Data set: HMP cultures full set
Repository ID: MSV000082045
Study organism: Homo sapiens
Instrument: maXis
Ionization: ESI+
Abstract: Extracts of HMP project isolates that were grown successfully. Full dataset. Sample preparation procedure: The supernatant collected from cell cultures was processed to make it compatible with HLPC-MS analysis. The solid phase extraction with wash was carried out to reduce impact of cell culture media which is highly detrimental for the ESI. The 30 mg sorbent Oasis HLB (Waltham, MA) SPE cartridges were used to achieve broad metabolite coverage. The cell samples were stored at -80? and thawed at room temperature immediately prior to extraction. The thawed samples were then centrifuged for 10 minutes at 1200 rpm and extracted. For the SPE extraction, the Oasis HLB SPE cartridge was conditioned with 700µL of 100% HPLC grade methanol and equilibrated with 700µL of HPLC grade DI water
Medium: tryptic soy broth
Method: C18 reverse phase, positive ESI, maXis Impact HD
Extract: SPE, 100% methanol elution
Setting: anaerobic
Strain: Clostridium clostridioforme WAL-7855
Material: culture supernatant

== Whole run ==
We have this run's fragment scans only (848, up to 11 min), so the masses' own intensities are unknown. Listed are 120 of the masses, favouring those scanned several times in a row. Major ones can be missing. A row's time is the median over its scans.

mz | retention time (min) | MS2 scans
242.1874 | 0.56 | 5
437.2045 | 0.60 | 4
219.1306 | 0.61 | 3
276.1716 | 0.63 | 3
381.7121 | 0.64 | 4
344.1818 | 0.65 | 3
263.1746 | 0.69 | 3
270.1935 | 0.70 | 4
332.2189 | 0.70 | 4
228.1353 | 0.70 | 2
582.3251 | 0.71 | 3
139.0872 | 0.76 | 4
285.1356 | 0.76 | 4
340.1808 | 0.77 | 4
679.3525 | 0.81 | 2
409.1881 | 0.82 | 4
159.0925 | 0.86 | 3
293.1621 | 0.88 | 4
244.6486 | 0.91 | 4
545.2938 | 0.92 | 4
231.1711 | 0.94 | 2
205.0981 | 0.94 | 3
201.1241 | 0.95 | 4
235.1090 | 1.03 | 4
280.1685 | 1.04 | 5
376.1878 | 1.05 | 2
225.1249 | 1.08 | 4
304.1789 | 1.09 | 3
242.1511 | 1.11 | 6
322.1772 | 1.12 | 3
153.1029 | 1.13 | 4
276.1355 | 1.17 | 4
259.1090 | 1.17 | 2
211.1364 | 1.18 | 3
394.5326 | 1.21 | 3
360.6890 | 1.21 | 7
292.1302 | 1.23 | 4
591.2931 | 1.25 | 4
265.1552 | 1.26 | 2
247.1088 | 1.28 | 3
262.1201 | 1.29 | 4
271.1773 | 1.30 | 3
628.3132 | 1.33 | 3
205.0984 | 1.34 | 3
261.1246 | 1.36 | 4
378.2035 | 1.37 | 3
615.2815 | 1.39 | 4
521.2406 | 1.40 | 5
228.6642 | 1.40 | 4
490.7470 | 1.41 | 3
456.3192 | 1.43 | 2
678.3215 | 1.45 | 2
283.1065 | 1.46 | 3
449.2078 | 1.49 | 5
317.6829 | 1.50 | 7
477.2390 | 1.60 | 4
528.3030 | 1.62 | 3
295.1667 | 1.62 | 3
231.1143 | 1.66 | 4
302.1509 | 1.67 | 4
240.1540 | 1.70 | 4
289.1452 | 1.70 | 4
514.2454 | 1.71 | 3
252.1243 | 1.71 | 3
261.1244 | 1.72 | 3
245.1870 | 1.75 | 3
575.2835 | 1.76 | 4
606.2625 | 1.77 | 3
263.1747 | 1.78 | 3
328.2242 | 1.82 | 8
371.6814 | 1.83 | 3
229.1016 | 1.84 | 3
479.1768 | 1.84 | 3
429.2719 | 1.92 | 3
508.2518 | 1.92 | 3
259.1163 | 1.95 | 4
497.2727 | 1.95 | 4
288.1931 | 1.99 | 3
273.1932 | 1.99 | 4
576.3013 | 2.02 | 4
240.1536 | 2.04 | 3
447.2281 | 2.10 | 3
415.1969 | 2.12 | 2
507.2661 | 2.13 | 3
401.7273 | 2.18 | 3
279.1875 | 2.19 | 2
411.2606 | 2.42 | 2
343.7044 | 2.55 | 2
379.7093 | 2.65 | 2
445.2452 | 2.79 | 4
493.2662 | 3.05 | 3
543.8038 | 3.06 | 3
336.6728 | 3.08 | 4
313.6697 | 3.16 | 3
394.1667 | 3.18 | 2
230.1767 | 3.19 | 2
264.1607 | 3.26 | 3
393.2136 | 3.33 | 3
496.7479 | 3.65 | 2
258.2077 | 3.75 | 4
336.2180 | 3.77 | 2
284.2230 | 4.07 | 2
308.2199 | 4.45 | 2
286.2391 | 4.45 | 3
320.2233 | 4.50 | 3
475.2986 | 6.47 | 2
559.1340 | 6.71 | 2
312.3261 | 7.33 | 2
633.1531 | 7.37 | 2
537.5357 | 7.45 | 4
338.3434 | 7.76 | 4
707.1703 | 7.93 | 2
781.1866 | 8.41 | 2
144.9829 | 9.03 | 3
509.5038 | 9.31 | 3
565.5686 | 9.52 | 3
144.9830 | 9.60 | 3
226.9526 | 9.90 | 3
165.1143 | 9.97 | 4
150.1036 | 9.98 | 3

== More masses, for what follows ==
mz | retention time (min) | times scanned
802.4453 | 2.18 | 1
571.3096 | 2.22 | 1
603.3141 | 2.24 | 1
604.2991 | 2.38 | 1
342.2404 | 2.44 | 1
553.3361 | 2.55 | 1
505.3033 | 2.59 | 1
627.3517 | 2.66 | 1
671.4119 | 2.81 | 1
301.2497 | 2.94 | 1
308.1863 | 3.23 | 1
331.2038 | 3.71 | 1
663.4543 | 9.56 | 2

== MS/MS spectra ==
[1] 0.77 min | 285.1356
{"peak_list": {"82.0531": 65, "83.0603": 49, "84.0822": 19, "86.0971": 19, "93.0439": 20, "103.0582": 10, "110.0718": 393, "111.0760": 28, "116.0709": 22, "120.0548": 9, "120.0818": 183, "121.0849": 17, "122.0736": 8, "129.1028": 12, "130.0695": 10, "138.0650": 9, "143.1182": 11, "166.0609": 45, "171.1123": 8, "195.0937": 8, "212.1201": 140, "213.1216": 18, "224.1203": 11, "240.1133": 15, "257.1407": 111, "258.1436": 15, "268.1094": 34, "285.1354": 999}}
[M+H]+ of C15H16N4O2; a weak lead is CYCLO(-HIS-PHE), O=C1NC(Cc2cnc[nH]2)C(=O)NC1Cc1ccccc1 or something close to it. (p = 0.70).
Assigned peaks: 285.1354 C15H17N4O2+ (precursor) | 268.1094 C15H14N3O2+ loss of NH3 | 257.1407 C14H17N4O+ loss of CO | 212.1201 C13H14N3+ loss of C2H3NO2 | 166.0609 C7H8N3O2+ | 116.0709 C5H10NO2+ | 110.0718 C5H8N3+ | 93.0439 C5H5N2+ | 86.0971 C5H12N+ | 84.0822 C5H10N+ | 83.0603 C4H7N2+

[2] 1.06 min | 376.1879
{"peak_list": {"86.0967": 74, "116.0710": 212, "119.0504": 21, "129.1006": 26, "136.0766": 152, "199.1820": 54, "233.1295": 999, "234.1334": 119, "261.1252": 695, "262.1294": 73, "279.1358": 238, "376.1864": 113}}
[M+H]+ of C19H25N3O5; probably Pro-Tyr-Pro, O=C(NC(Cc1ccc(O)cc1)C(=O)N1CCCC1C(=O)O)C1CCCN1 or a near isomer. (p = 0.74).
Assigned peaks: 376.1864 C19H26N3O5+ (precursor) | 279.1358 C14H19N2O4+ loss of C5H7NO | 261.1252 C14H17N2O3+ | 233.1295 C13H17N2O2+ | 136.0766 C8H10NO+ | 116.0710 C5H10NO2+ | 86.0967 C5H12N+

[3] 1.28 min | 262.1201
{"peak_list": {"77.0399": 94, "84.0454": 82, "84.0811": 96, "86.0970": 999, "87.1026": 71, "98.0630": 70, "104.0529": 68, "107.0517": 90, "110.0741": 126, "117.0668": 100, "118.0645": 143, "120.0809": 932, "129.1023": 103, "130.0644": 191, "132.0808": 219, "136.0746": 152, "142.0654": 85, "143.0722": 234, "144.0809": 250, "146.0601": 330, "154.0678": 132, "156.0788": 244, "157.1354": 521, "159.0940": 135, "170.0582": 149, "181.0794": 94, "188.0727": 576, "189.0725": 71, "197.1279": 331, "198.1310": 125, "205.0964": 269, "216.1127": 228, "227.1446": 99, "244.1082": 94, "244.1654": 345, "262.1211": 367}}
[M+H]+ of C13H15N3O3; probably Glycyl-tryptophan, NCC(=O)NC(Cc1c[nH]c2ccccc12)C(=O)O or a near isomer. (p = 0.71).
Assigned peaks: 262.1211 C13H16N3O3+ (precursor) | 244.1082 C13H14N3O2+ loss of H2O | 216.1127 C12H14N3O+ loss of CH2O2 | 188.0727 C11H10NO2+ loss of C2H6N2O | 146.0601 C9H8NO+ | 144.0809 C10H10N+ | 142.0654 C10H8N+ | 132.0808 C9H10N+ | 118.0645 C8H8N+ | 117.0668 C4H9N2O2+ | 86.0970 C5H12N+ | 84.0811 C5H10N+ | 84.0454 C4H6NO+ | 77.0399 C6H5+

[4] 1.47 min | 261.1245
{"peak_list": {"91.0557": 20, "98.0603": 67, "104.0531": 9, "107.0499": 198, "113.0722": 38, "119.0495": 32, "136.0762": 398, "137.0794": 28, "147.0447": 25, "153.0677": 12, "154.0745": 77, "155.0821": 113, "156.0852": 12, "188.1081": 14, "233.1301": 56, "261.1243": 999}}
[M+H]+, C14H16N2O3, O=C1C(Cc2ccc(O)cc2)N=C(O)C2CCCN12, cyclo(tyrosyl-prolyl) [level 2]. Compound class: Carboxylic acids and derivatives.
Assigned peaks: 261.1243 C14H17N2O3+ (precursor) | 233.1301 C13H17N2O2+ loss of CO | 188.1081 C12H14NO+ loss of C2H3NO2 | 155.0821 C7H11N2O2+ (piece *C1N=C(O)C2CCCN2C1=O) | 154.0745 C7H10N2O2+• | 153.0677 C7H9N2O2+ (piece *C1N=C(O)C2CCCN2C1=O) | 147.0447 C9H7O2+ | 136.0762 C8H10NO+ tyrosine immonium | 119.0495 C8H7O+ | 113.0722 C5H9N2O+ | 107.0499 C7H7O+ hydroxybenzyl | 98.0603 C5H8NO+ | 91.0557 C7H7+ benzyl/tropylium

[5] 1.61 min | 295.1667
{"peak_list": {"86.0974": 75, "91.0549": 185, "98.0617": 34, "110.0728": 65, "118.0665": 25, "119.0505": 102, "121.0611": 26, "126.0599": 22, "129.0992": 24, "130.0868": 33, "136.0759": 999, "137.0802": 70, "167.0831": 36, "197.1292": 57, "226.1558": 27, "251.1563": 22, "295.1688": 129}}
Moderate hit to H-Tyr-Leu-OH, CC(C)CC(NC(=O)C(N)Cc1ccc(O)cc1)C(=O)O; C15H22N2O4 as [M+H]+. The formula is firmer than the structure. Ambiguous: H-Tyr-Ile-OH (CCC(C)C(NC(=O)C(N)Cc1ccc(O)cc1)C(=O)O) fits too.
Assigned peaks: 295.1688 C15H23N2O4+ (precursor) | 136.0759 C8H10NO+ | 130.0868 C6H12NO2+ | 121.0611 C3H9N2O3+ | 119.0505 C8H7O+ | 91.0549 C7H7+ | 86.0974 C5H12N+

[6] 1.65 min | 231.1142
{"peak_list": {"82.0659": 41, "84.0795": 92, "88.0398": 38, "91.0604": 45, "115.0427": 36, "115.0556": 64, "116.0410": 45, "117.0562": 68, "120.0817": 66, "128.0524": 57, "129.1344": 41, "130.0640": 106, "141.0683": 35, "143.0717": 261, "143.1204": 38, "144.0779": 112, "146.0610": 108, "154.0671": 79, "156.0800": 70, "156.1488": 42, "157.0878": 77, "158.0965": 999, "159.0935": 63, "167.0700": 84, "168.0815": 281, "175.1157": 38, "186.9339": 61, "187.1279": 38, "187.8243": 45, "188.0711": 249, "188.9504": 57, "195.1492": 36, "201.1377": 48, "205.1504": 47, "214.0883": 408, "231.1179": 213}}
Likely Tetrahydroharman-3-carboxylic acid, CC1NC(C(=O)O)Cc2c1[nH]c1ccccc21 (C13H14N2O2, [M+H]+). (p = 0.79). Class: Harmala alkaloids.
Candidates for C13H14N2O2 [M+H]+, with the chance of each: Tetrahydroharman-3-carboxylic acid, CC1NC(C(=O)O)Cc2c1[nH]c1ccccc21, p=79% | none of these, p=21%
Assigned peaks: 214.0883 C13H12NO2+ loss of NH3 | 188.0711 C11H10NO2+ loss of C2H5N | 168.0815 C12H10N+ loss of CH5NO2 | 159.0935 C10H11N2+ tryptophan immonium | 158.0965 C11H12N+ loss of C2H3NO2 | 146.0610 C9H8NO+ loss of C4H7NO | 115.0556 C9H7+ | 82.0659 C5H8N+

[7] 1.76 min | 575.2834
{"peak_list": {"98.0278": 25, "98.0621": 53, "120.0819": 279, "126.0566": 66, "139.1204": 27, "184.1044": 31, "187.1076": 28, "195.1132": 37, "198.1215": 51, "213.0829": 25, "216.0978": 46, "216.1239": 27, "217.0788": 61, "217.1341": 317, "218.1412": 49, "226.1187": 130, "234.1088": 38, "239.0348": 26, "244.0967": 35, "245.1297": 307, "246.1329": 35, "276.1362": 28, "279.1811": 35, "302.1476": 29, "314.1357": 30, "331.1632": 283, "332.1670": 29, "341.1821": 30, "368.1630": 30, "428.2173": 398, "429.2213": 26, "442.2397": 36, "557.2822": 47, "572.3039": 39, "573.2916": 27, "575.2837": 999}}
[M+H]+ of C27H38N6O8; probably NC(=O)CCC(NC(=O)C1CCCN1C(=O)C1CCCN1C(=O)C(N)Cc1ccccc1)C(=O)NC(CO)C(=O)O or a near isomer. (p = 0.76).
Assigned peaks: 575.2837 C27H39N6O8+ (precursor) | 368.1630 C20H22N3O4+ | 341.1821 C15H25N4O5+ | 331.1632 C13H23N4O6+ | 314.1357 C13H20N3O6+ | 302.1476 C11H20N5O5+ | 276.1362 C14H18N3O3+ | 245.1297 C14H17N2O2+ | 234.1088 C8H16N3O5+ | 226.1187 C10H16N3O3+ | 217.1341 C13H17N2O+ | 216.0978 C8H14N3O4+ | 213.0829 C4H13N4O6+ | 195.1132 C10H15N2O2+ | 187.1076 C8H15N2O3+ | 126.0566 C6H8NO2+

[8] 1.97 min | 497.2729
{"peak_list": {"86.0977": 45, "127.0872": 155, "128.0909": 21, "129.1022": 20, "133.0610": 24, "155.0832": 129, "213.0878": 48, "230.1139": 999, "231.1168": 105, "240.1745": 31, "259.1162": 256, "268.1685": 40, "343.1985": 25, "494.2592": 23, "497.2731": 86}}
[M+H]+ of C22H36N6O7; a weak lead is CCC(C)C(NC(=O)C1CCCN1C(=O)CN)C(=O)N1CCCC1C(=O)NC(CC(N)=O)C(=O)O or something close to it. (p = 0.52).
Assigned peaks: 497.2731 C22H37N6O7+ (precursor) | 259.1162 C8H15N6O4+ | 230.1139 C9H16N3O4+ | 155.0832 C7H11N2O2+ | 127.0872 C6H11N2O+ | 86.0977 C5H12N+

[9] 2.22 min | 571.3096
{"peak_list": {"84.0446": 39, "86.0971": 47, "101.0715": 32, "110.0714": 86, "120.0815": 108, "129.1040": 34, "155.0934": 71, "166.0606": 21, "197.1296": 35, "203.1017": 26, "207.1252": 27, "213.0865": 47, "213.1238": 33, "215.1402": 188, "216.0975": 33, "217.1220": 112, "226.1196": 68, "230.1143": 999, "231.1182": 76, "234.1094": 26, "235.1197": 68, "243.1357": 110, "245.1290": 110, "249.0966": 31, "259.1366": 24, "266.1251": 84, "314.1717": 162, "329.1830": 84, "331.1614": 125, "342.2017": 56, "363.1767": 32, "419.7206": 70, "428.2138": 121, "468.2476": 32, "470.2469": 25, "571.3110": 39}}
[M+H]+ of C25H42N6O9; a weak lead is CCC(C)C(NC(=O)C(N)CCC(=O)O)C(=O)NC(C(=O)N1CCCC1C(=O)NC(CC(N)=O)C(=O)O)C(C)C or something close to it. (p = 0.51).
Candidates for C25H42N6O9 [M+H]+, with the chance of each: CCC(C)C(NC(=O)C(N)CCC(=O)O)C(=O)NC(C(=O)N1CCCC1C(=O)NC(CC(N)=O)C(=O)O)C(C)C, p=13% | none of these, p=87%
Assigned peaks: 571.3110 C25H43N6O9+ (precursor) | 428.2138 C18H30N5O7+ | 331.1614 C13H23N4O6+ | 314.1717 C14H24N3O5+ | 245.1290 C14H17N2O2+ | 230.1143 C9H16N3O4+ | 226.1196 C10H16N3O3+ | 215.1402 C10H19N2O3+ | 155.0934 C6H11N4O+ | 110.0714 C5H8N3+ | 86.0971 C5H12N+

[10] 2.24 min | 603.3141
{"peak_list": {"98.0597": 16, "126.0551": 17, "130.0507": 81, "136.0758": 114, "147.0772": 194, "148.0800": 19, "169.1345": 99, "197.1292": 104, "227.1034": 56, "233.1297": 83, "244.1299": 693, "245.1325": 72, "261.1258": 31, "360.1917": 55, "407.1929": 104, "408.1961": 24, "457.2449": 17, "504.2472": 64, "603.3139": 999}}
[M+H]+ of C29H42N6O8; probably CC(C)C(N)C(=O)N1CCCC1C(=O)NC(Cc1ccc(O)cc1)C(=O)N1CCCC1C(=O)NC(CCC(N)=O)C(=O)O or a near isomer. (p = 0.78). Class: Polypeptides.
Assigned peaks: 603.3139 C29H43N6O8+ (precursor) | 504.2472 C24H34N5O7+ loss of C5H9NO | 261.1258 C14H17N2O3+ | 244.1299 C10H18N3O4+ | 233.1297 C13H17N2O2+ | 197.1292 C10H17N2O2+ | 169.1345 C9H17N2O+ | 147.0772 C5H11N2O3+ | 136.0758 C8H10NO+ | 130.0507 C5H8NO3+

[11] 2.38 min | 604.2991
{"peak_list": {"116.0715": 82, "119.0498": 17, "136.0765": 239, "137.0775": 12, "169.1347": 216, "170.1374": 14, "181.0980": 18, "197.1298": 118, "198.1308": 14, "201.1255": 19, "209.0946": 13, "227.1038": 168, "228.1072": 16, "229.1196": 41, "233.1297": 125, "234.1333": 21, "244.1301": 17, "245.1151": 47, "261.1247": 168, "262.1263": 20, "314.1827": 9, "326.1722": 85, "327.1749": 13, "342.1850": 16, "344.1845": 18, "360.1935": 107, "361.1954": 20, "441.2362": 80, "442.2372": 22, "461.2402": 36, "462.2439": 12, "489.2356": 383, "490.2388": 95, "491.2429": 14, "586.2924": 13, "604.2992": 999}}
[M+H]+ of C29H41N5O9; probably beta-casochemotide-1, CC(C)C(NC(=O)C1CCCN1C(=O)C(N)Cc1ccc(O)cc1)C(=O)NC(CCC(=O)O)C(=O)N1CCCC1C(=O)O or a near isomer. (p = 0.78). Class: Polypeptides.
Assigned peaks: 604.2992 C29H42N5O9+ (precursor) | 489.2356 C24H33N4O7+ | 461.2402 C23H33N4O6+ | 441.2362 C20H33N4O7+ | 360.1935 C19H26N3O4+ | 342.1850 C19H24N3O3+ | 326.1722 C15H24N3O5+ | 261.1247 C14H17N2O3+ | 245.1151 C10H17N2O5+ | 244.1301 C10H18N3O4+ | 233.1297 C13H17N2O2+ | 229.1196 C10H17N2O4+ | 227.1038 C10H15N2O4+ | 201.1255 C9H17N2O3+ | 197.1298 C10H17N2O2+ | 181.0980 C9H13N2O2+ | 169.1347 C9H17N2O+ | 136.0765 C8H10NO+ | 119.0498 C8H7O+ | 116.0715 C5H10NO2+

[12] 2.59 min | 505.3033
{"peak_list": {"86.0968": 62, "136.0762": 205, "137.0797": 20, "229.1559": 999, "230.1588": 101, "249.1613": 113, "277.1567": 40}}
[M+H]+ of C26H40N4O6; a weak lead is CCC(C)C(NC(=O)C1CCCN1C(=O)C(NC(=O)C(N)Cc1ccc(O)cc1)C(C)CC)C(=O)O or something close to it. (p = 0.53). Class: Polypeptides.
Candidates for C26H40N4O6 [M+H]+, with the chance of each: CCC(C)C(NC(=O)C1CCCN1C(=O)C(NC(=O)C(N)Cc1ccc(O)cc1)C(C)CC)C(=O)O, p=38% | CCC(C)C(NC(=O)C1CCCN1C(=O)C(CC(C)C)NC(=O)C(N)Cc1ccc(O)cc1)C(=O)O (in silico), p=3% | CCC(C)C(NC(=O)C(N)Cc1ccc(O)cc1)C(=O)N1CCCC1C(=O)NC(CC(C)C)C(=O)O (in silico), p=3% | none of these, p=56%
Assigned peaks: 277.1567 C15H21N2O3+ | 249.1613 C14H21N2O2+ | 229.1559 C11H21N2O3+ | 136.0762 C8H10NO+ | 86.0968 C5H12N+

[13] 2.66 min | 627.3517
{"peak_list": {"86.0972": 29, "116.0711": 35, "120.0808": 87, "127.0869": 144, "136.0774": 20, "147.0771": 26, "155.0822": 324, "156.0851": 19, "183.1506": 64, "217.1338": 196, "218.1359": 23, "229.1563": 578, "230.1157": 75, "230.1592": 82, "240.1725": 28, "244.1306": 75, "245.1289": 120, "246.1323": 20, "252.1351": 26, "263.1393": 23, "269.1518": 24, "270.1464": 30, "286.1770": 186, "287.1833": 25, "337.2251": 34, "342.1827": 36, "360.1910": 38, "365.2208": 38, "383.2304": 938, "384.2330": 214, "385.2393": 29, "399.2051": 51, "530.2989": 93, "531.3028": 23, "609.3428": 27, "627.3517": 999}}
[M+H]+ of C32H46N6O7; probably Isoleucine, L-prolyl-phenylalanyl-prolylglycyl-prolyl-, CCC(C)C(NC(=O)C1CCCN1C(=O)CNC(=O)C1CCCN1C(=O)C(Cc1ccccc1)NC(=O)C1CCCN1)C(=O)O or a near isomer. (p = 0.70). Class: Polypeptides.
Assigned peaks: 627.3517 C32H47N6O7+ (precursor) | 530.2989 C27H40N5O6+ loss of C5H7NO | 399.2051 C21H27N4O4+ | 383.2304 C18H31N4O5+ | 365.2208 C18H29N4O4+ | 286.1770 C13H24N3O4+ | 245.1289 C14H17N2O2+ | 244.1306 C10H18N3O4+ | 229.1563 C11H21N2O3+ | 217.1338 C13H17N2O+ | 183.1506 C10H19N2O+ | 155.0822 C7H11N2O2+ | 127.0869 C6H11N2O+

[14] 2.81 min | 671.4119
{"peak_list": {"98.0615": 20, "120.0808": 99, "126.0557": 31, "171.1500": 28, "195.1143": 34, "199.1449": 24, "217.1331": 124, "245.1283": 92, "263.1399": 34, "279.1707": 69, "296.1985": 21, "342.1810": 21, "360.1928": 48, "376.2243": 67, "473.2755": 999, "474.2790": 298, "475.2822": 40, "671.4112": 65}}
[M+H]+ of C35H54N6O7; a weak lead is CC(C)CC(NC(=O)C(Cc1ccccc1)NC(=O)C1CCCN1C(=O)C1CCCN1C(=O)C(NC(=O)C(N)C(C)C)C(C)C)C(=O)O or something close to it. (p = 0.58). Class: Polypeptides.
Assigned peaks: 671.4112 C35H55N6O7+ (precursor) | 376.2243 C20H30N3O4+ | 360.1928 C19H26N3O4+ | 279.1707 C15H23N2O3+

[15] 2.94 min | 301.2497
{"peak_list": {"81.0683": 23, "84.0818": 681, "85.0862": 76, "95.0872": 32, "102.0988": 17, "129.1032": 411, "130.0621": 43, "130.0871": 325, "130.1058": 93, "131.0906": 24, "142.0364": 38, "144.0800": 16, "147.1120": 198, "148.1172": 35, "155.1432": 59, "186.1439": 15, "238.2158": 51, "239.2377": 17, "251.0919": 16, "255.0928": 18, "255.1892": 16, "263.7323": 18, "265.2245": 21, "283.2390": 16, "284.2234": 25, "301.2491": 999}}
[M+H]+ of C16H32N2O3; best candidate, uncertain: Lys-C10:0, CCCCCCCCCC(=O)NC(CCCCN)C(=O)O. (p = 0.64).
Candidates for C16H32N2O3 [M+H]+, with the chance of each: Lys-C10:0, CCCCCCCCCC(=O)NC(CCCCN)C(=O)O, p=64% | none of these, p=36%
Assigned peaks: 301.2491 C16H33N2O3+ (precursor) | 238.2158 C15H28NO+ loss of CH5NO2 | 155.1432 C10H19O+ | 130.0871 C6H12NO2+ | 129.1032 C6H13N2O+ | 95.0872 C7H11+ | 84.0818 C5H10N+

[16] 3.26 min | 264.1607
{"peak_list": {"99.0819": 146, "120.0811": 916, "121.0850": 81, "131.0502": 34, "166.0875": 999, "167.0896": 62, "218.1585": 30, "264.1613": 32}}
[M+H]+ of Phe-C6:0 (C15H21NO3); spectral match. CCCCCC(=O)NC(Cc1ccccc1)C(=O)O.
Assigned peaks: 264.1613 C15H22NO3+ (precursor) | 166.0875 C9H12NO2+ (piece *NC(Cc1ccccc1)C(=O)O) | 131.0502 C9H7O+ | 99.0819 C6H11O+ (piece *C(=O)CCCCC)

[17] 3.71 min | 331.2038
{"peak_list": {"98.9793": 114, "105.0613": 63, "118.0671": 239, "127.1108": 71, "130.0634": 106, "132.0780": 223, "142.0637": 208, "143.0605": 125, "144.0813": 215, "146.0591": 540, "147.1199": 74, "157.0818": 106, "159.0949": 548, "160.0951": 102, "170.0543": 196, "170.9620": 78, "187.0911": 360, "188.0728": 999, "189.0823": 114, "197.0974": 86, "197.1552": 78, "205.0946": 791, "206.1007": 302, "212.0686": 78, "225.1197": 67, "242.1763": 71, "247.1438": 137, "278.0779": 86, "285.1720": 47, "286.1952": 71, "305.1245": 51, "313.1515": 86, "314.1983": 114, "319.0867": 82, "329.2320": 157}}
[M+H]+ of C19H26N2O3; probably Trp-C8:0, CCCCCCCC(=O)NC(Cc1c[nH]c2ccccc12)C(=O)O or a near isomer. Some main peaks are unassigned, so the spectrum may be mixed.

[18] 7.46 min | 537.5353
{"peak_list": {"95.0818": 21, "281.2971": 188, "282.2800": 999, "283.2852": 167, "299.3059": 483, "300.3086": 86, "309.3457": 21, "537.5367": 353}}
[M+H]+ of C34H68N2O2; a weak lead is N-[2-(hexadecanoylamino)ethyl]hexadecanamide, CCCCCCCCCCCCCCCC(=O)NCCNC(=O)CCCCCCCCCCCCCCC or something close to it. (p = 0.67).
Assigned peaks: 537.5367 C34H69N2O2+ (precursor) | 299.3059 C18H39N2O+ | 282.2800 C18H36NO+ | 281.2971 C18H37N2+

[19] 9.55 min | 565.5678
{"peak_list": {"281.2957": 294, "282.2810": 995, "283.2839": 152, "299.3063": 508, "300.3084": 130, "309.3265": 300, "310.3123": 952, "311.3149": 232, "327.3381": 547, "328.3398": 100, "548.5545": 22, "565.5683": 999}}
[M+H]+ of C36H72N2O2; probably N-[2-(hexadecanoylamino)ethyl]octadecanamide, CCCCCCCCCCCCCCCCCC(=O)NCCNC(=O)CCCCCCCCCCCCCCC or a near isomer. (p = 0.73). Class: Fatty Acyls.
Assigned peaks: 565.5683 C36H73N2O2+ (precursor) | 327.3381 C20H43N2O+ | 310.3123 C20H40NO+ | 309.3265 C20H41N2+ | 299.3063 C18H39N2O+ | 282.2810 C18H36NO+ | 281.2957 C18H37N2+

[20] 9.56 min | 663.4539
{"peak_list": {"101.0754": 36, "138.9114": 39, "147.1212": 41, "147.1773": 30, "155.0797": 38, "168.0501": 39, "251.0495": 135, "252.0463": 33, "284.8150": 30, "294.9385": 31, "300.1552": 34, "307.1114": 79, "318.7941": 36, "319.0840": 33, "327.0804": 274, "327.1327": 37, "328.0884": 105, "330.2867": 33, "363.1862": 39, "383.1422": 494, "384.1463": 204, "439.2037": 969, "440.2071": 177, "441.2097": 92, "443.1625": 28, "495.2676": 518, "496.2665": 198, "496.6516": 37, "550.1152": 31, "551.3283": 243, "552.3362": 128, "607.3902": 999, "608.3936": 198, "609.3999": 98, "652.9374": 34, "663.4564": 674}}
Tentative: Tris(2,4-di-tert-butylphenyl)phosphate (C42H63O4P, [M+H]+), C(C)(C)(C)c1cc(C(C)(C)C)ccc1OP(=O)(Oc1ccc(C(C)(C)C)cc1C(C)(C)C)Oc1ccc(C(C)(C)C)cc1C(C)(C)C, or a close isomer. Compound class: Organic acids and derivatives / Organic phosphoric acids and derivatives.
Assigned peaks: 663.4564 C42H64O4P+ (precursor) | 607.3902 C38H56O4P+ loss of C4H8 | 552.3362 C34H49O4P+• | 551.3283 C34H48O4P+ | 495.2676 C30H40O4P+ | 439.2037 C26H32O4P+ | 383.1422 C22H24O4P+

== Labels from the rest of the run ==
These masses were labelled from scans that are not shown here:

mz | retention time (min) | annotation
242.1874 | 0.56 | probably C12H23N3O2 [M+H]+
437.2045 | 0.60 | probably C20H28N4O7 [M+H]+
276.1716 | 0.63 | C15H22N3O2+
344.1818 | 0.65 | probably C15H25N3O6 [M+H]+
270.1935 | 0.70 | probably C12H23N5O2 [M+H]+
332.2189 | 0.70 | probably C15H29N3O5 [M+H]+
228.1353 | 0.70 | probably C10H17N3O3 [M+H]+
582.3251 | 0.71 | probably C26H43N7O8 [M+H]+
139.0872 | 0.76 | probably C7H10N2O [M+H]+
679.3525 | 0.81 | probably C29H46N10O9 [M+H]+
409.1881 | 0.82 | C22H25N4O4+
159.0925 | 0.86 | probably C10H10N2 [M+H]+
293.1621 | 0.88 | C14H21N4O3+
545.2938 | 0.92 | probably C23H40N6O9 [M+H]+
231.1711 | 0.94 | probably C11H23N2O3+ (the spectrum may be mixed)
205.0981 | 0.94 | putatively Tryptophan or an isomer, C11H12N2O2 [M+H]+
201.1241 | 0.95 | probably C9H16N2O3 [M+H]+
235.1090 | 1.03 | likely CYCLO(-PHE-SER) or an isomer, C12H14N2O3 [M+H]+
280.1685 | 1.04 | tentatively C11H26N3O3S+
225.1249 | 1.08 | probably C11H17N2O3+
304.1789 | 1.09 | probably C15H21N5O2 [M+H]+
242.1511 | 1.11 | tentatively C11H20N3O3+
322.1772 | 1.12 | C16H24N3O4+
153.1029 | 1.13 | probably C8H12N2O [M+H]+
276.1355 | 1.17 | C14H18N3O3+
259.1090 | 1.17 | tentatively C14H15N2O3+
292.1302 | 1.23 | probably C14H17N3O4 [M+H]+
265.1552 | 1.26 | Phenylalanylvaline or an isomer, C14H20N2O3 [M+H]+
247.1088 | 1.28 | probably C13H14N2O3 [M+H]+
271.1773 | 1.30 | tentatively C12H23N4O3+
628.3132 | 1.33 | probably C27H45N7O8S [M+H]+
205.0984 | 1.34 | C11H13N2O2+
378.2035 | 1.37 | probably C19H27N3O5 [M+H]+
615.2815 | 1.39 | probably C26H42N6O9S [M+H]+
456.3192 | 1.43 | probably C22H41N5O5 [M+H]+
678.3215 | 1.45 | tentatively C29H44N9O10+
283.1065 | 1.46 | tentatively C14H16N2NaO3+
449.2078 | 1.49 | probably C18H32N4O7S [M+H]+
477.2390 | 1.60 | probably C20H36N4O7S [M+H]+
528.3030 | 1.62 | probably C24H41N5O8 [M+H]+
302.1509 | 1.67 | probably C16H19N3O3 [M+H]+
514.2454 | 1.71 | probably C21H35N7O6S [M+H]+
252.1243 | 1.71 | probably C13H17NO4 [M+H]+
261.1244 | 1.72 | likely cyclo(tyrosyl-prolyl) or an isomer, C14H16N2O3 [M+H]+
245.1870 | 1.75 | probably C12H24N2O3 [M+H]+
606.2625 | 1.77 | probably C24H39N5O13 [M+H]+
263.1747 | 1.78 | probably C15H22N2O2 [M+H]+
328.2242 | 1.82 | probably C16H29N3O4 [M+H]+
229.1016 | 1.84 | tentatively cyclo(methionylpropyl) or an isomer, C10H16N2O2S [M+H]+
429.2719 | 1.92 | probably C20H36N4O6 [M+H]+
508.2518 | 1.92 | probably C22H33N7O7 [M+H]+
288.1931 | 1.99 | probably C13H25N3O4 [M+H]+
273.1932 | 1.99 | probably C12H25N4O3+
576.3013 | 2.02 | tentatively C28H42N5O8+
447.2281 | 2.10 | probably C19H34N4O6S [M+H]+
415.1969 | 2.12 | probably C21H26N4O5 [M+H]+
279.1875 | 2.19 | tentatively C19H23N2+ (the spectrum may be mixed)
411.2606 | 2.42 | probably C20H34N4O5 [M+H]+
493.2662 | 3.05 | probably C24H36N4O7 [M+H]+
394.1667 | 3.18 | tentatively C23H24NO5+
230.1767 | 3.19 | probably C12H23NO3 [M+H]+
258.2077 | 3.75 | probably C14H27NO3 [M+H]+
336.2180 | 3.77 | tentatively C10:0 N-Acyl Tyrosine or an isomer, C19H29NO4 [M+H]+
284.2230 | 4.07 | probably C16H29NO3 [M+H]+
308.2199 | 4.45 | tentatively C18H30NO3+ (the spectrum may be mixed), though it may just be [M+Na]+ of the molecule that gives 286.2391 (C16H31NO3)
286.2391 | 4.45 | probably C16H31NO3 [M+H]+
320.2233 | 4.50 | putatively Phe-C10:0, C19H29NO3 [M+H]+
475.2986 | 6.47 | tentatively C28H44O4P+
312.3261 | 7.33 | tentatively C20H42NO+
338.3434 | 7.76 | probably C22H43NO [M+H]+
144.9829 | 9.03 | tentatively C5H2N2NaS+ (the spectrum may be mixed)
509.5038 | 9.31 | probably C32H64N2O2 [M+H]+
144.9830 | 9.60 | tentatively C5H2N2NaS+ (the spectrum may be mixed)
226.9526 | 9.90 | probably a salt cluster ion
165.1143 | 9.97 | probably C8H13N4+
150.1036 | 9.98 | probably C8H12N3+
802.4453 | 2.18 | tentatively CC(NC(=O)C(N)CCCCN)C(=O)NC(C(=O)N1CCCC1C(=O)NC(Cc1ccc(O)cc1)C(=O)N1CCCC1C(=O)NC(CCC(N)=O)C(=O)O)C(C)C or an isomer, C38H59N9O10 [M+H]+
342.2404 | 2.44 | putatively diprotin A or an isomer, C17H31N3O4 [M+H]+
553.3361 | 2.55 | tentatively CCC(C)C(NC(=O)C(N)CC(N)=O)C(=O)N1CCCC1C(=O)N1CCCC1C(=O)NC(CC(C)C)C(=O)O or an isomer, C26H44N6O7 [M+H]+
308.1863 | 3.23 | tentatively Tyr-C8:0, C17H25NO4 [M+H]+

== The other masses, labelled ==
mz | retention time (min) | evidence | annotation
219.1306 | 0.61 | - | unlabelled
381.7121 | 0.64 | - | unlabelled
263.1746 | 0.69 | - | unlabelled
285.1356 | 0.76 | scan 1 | tentatively CYCLO(-HIS-PHE) or an isomer, C15H16N4O2 [M+H]+
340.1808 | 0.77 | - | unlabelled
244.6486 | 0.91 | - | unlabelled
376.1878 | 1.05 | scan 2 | likely Pro-Tyr-Pro or an isomer, C19H25N3O5 [M+H]+
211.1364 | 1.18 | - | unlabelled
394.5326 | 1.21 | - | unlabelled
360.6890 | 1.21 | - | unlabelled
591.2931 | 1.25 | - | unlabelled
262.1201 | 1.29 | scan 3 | likely Glycyl-tryptophan or an isomer, C13H15N3O3 [M+H]+
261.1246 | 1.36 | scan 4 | putatively cyclo(tyrosyl-prolyl), C14H16N2O3 [M+H]+
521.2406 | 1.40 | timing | probably [2M+H]+ of the molecule that gives 261.1246 (putatively cyclo(tyrosyl-prolyl))
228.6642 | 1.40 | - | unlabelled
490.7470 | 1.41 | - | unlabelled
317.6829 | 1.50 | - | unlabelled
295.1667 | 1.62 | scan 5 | tentatively H-Tyr-Leu-OH or an isomer, C15H22N2O4 [M+H]+
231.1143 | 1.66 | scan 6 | likely Tetrahydroharman-3-carboxylic acid, C13H14N2O2 [M+H]+
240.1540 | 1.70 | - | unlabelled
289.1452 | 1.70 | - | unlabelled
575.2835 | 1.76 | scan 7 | likely NC(=O)CCC(NC(=O)C1CCCN1C(=O)C1CCCN1C(=O)C(N)Cc1ccccc1)C(=O)NC(CO)C(=O)O or an isomer, C27H38N6O8 [M+H]+
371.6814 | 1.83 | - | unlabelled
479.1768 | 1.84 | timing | probably [2M+Na]+ of the molecule that gives 229.1016 (tentatively cyclo(methionylpropyl) or an isomer)
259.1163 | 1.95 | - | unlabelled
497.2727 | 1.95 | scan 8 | tentatively CCC(C)C(NC(=O)C1CCCN1C(=O)CN)C(=O)N1CCCC1C(=O)NC(CC(N)=O)C(=O)O or an isomer, C22H36N6O7 [M+H]+
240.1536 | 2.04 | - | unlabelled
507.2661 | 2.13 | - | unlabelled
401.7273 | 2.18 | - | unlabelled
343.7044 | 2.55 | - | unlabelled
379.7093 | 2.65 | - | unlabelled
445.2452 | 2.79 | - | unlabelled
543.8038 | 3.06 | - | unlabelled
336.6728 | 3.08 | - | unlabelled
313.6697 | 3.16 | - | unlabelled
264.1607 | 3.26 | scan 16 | putatively Phe-C6:0, C15H21NO3 [M+H]+
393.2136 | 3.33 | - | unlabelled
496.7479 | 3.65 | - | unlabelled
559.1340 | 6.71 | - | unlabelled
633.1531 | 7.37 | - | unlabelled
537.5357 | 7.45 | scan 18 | tentatively N-[2-(hexadecanoylamino)ethyl]hexadecanamide or an isomer, C34H68N2O2 [M+H]+, usually a lab contaminant
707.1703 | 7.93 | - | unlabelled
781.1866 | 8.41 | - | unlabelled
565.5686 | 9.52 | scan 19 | likely N-[2-(hexadecanoylamino)ethyl]octadecanamide or an isomer, C36H72N2O2 [M+H]+, usually a lab contaminant
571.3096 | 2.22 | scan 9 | tentatively CCC(C)C(NC(=O)C(N)CCC(=O)O)C(=O)NC(C(=O)N1CCCC1C(=O)NC(CC(N)=O)C(=O)O)C(C)C or an isomer, C25H42N6O9 [M+H]+
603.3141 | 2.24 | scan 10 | likely CC(C)C(N)C(=O)N1CCCC1C(=O)NC(Cc1ccc(O)cc1)C(=O)N1CCCC1C(=O)NC(CCC(N)=O)C(=O)O or an isomer, C29H42N6O8 [M+H]+
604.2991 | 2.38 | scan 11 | likely beta-casochemotide-1 or an isomer, C29H41N5O9 [M+H]+
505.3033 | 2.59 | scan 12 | tentatively CCC(C)C(NC(=O)C1CCCN1C(=O)C(NC(=O)C(N)Cc1ccc(O)cc1)C(C)CC)C(=O)O or an isomer, C26H40N4O6 [M+H]+
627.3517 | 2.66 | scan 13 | likely Isoleucine, L-prolyl-phenylalanyl-prolylglycyl-prolyl- or an isomer, C32H46N6O7 [M+H]+
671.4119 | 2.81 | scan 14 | tentatively CC(C)CC(NC(=O)C(Cc1ccccc1)NC(=O)C1CCCN1C(=O)C1CCCN1C(=O)C(NC(=O)C(N)C(C)C)C(C)C)C(=O)O or an isomer, C35H54N6O7 [M+H]+
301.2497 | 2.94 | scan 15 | tentatively Lys-C10:0, C16H32N2O3 [M+H]+
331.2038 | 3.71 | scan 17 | likely Trp-C8:0 or an isomer, C19H26N2O3 [M+H]+ (the spectrum may be mixed)
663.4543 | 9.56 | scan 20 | tentatively Tris(2,4-di-tert-butylphenyl)phosphate or an isomer, C42H63O4P [M+H]+, usually a lab contaminant

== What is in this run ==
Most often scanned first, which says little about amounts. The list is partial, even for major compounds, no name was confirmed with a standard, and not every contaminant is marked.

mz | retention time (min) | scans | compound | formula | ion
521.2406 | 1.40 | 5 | putatively cyclo(tyrosyl-prolyl) | C14H16N2O3 | probably [2M+H]+
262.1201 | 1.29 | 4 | likely Glycyl-tryptophan or an isomer | C13H15N3O3 | [M+H]+
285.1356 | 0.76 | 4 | tentatively CYCLO(-HIS-PHE) or an isomer | C15H16N4O2 | [M+H]+
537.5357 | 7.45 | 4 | tentatively N-[2-(hexadecanoylamino)ethyl]hexadecanamide or an isomer, usually a lab contaminant | C34H68N2O2 | [M+H]+
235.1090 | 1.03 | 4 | likely CYCLO(-PHE-SER) or an isomer | C12H14N2O3 | [M+H]+
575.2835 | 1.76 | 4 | likely NC(=O)CCC(NC(=O)C1CCCN1C(=O)C1CCCN1C(=O)C(N)Cc1ccccc1)C(=O)NC(CO)C(=O)O or an isomer | C27H38N6O8 | [M+H]+
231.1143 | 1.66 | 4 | likely Tetrahydroharman-3-carboxylic acid | C13H14N2O2 | [M+H]+
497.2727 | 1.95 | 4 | tentatively CCC(C)C(NC(=O)C1CCCN1C(=O)CN)C(=O)N1CCCC1C(=O)NC(CC(N)=O)C(=O)O or an isomer | C22H36N6O7 | [M+H]+
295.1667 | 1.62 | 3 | tentatively H-Tyr-Leu-OH or an isomer | C15H22N2O4 | [M+H]+
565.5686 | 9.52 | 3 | likely N-[2-(hexadecanoylamino)ethyl]octadecanamide or an isomer, usually a lab contaminant | C36H72N2O2 | [M+H]+
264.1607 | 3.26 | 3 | putatively Phe-C6:0 | C15H21NO3 | [M+H]+
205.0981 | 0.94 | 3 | putatively Tryptophan or an isomer | C11H12N2O2 | [M+H]+
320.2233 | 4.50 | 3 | putatively Phe-C10:0 | C19H29NO3 | [M+H]+
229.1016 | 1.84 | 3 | tentatively cyclo(methionylpropyl) or an isomer | C10H16N2O2S | [M+H]+
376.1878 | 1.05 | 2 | likely Pro-Tyr-Pro or an isomer | C19H25N3O5 | [M+H]+
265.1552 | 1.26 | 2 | Phenylalanylvaline or an isomer | C14H20N2O3 | [M+H]+
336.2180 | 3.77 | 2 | tentatively C10:0 N-Acyl Tyrosine or an isomer | C19H29NO4 | [M+H]+
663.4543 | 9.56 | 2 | tentatively Tris(2,4-di-tert-butylphenyl)phosphate or an isomer, usually a lab contaminant | C42H63O4P | [M+H]+
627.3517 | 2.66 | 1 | likely Isoleucine, L-prolyl-phenylalanyl-prolylglycyl-prolyl- or an isomer | C32H46N6O7 | [M+H]+
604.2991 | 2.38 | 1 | likely beta-casochemotide-1 or an isomer | C29H41N5O9 | [M+H]+
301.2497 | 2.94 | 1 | tentatively Lys-C10:0 | C16H32N2O3 | [M+H]+
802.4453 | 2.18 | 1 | tentatively CC(NC(=O)C(N)CCCCN)C(=O)NC(C(=O)N1CCCC1C(=O)NC(Cc1ccc(O)cc1)C(=O)N1CCCC1C(=O)NC(CCC(N)=O)C(=O)O)C(C)C or an isomer | C38H59N9O10 | [M+H]+
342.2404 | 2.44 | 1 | putatively diprotin A or an isomer | C17H31N3O4 | [M+H]+
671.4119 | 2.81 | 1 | tentatively CC(C)CC(NC(=O)C(Cc1ccccc1)NC(=O)C1CCCN1C(=O)C1CCCN1C(=O)C(NC(=O)C(N)C(C)C)C(C)C)C(=O)O or an isomer | C35H54N6O7 | [M+H]+
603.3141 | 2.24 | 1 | likely CC(C)C(N)C(=O)N1CCCC1C(=O)NC(Cc1ccc(O)cc1)C(=O)N1CCCC1C(=O)NC(CCC(N)=O)C(=O)O or an isomer | C29H42N6O8 | [M+H]+
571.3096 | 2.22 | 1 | tentatively CCC(C)C(NC(=O)C(N)CCC(=O)O)C(=O)NC(C(=O)N1CCCC1C(=O)NC(CC(N)=O)C(=O)O)C(C)C or an isomer | C25H42N6O9 | [M+H]+
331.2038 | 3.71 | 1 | likely Trp-C8:0 or an isomer (the spectrum may be mixed) | C19H26N2O3 | [M+H]+
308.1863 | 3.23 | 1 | tentatively Tyr-C8:0 | C17H25NO4 | [M+H]+
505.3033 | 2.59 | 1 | tentatively CCC(C)C(NC(=O)C1CCCN1C(=O)C(NC(=O)C(N)Cc1ccc(O)cc1)C(C)CC)C(=O)O or an isomer | C26H40N4O6 | [M+H]+
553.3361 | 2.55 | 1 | tentatively CCC(C)C(NC(=O)C(N)CC(N)=O)C(=O)N1CCCC1C(=O)N1CCCC1C(=O)NC(CC(C)C)C(=O)O or an isomer | C26H44N6O7 | [M+H]+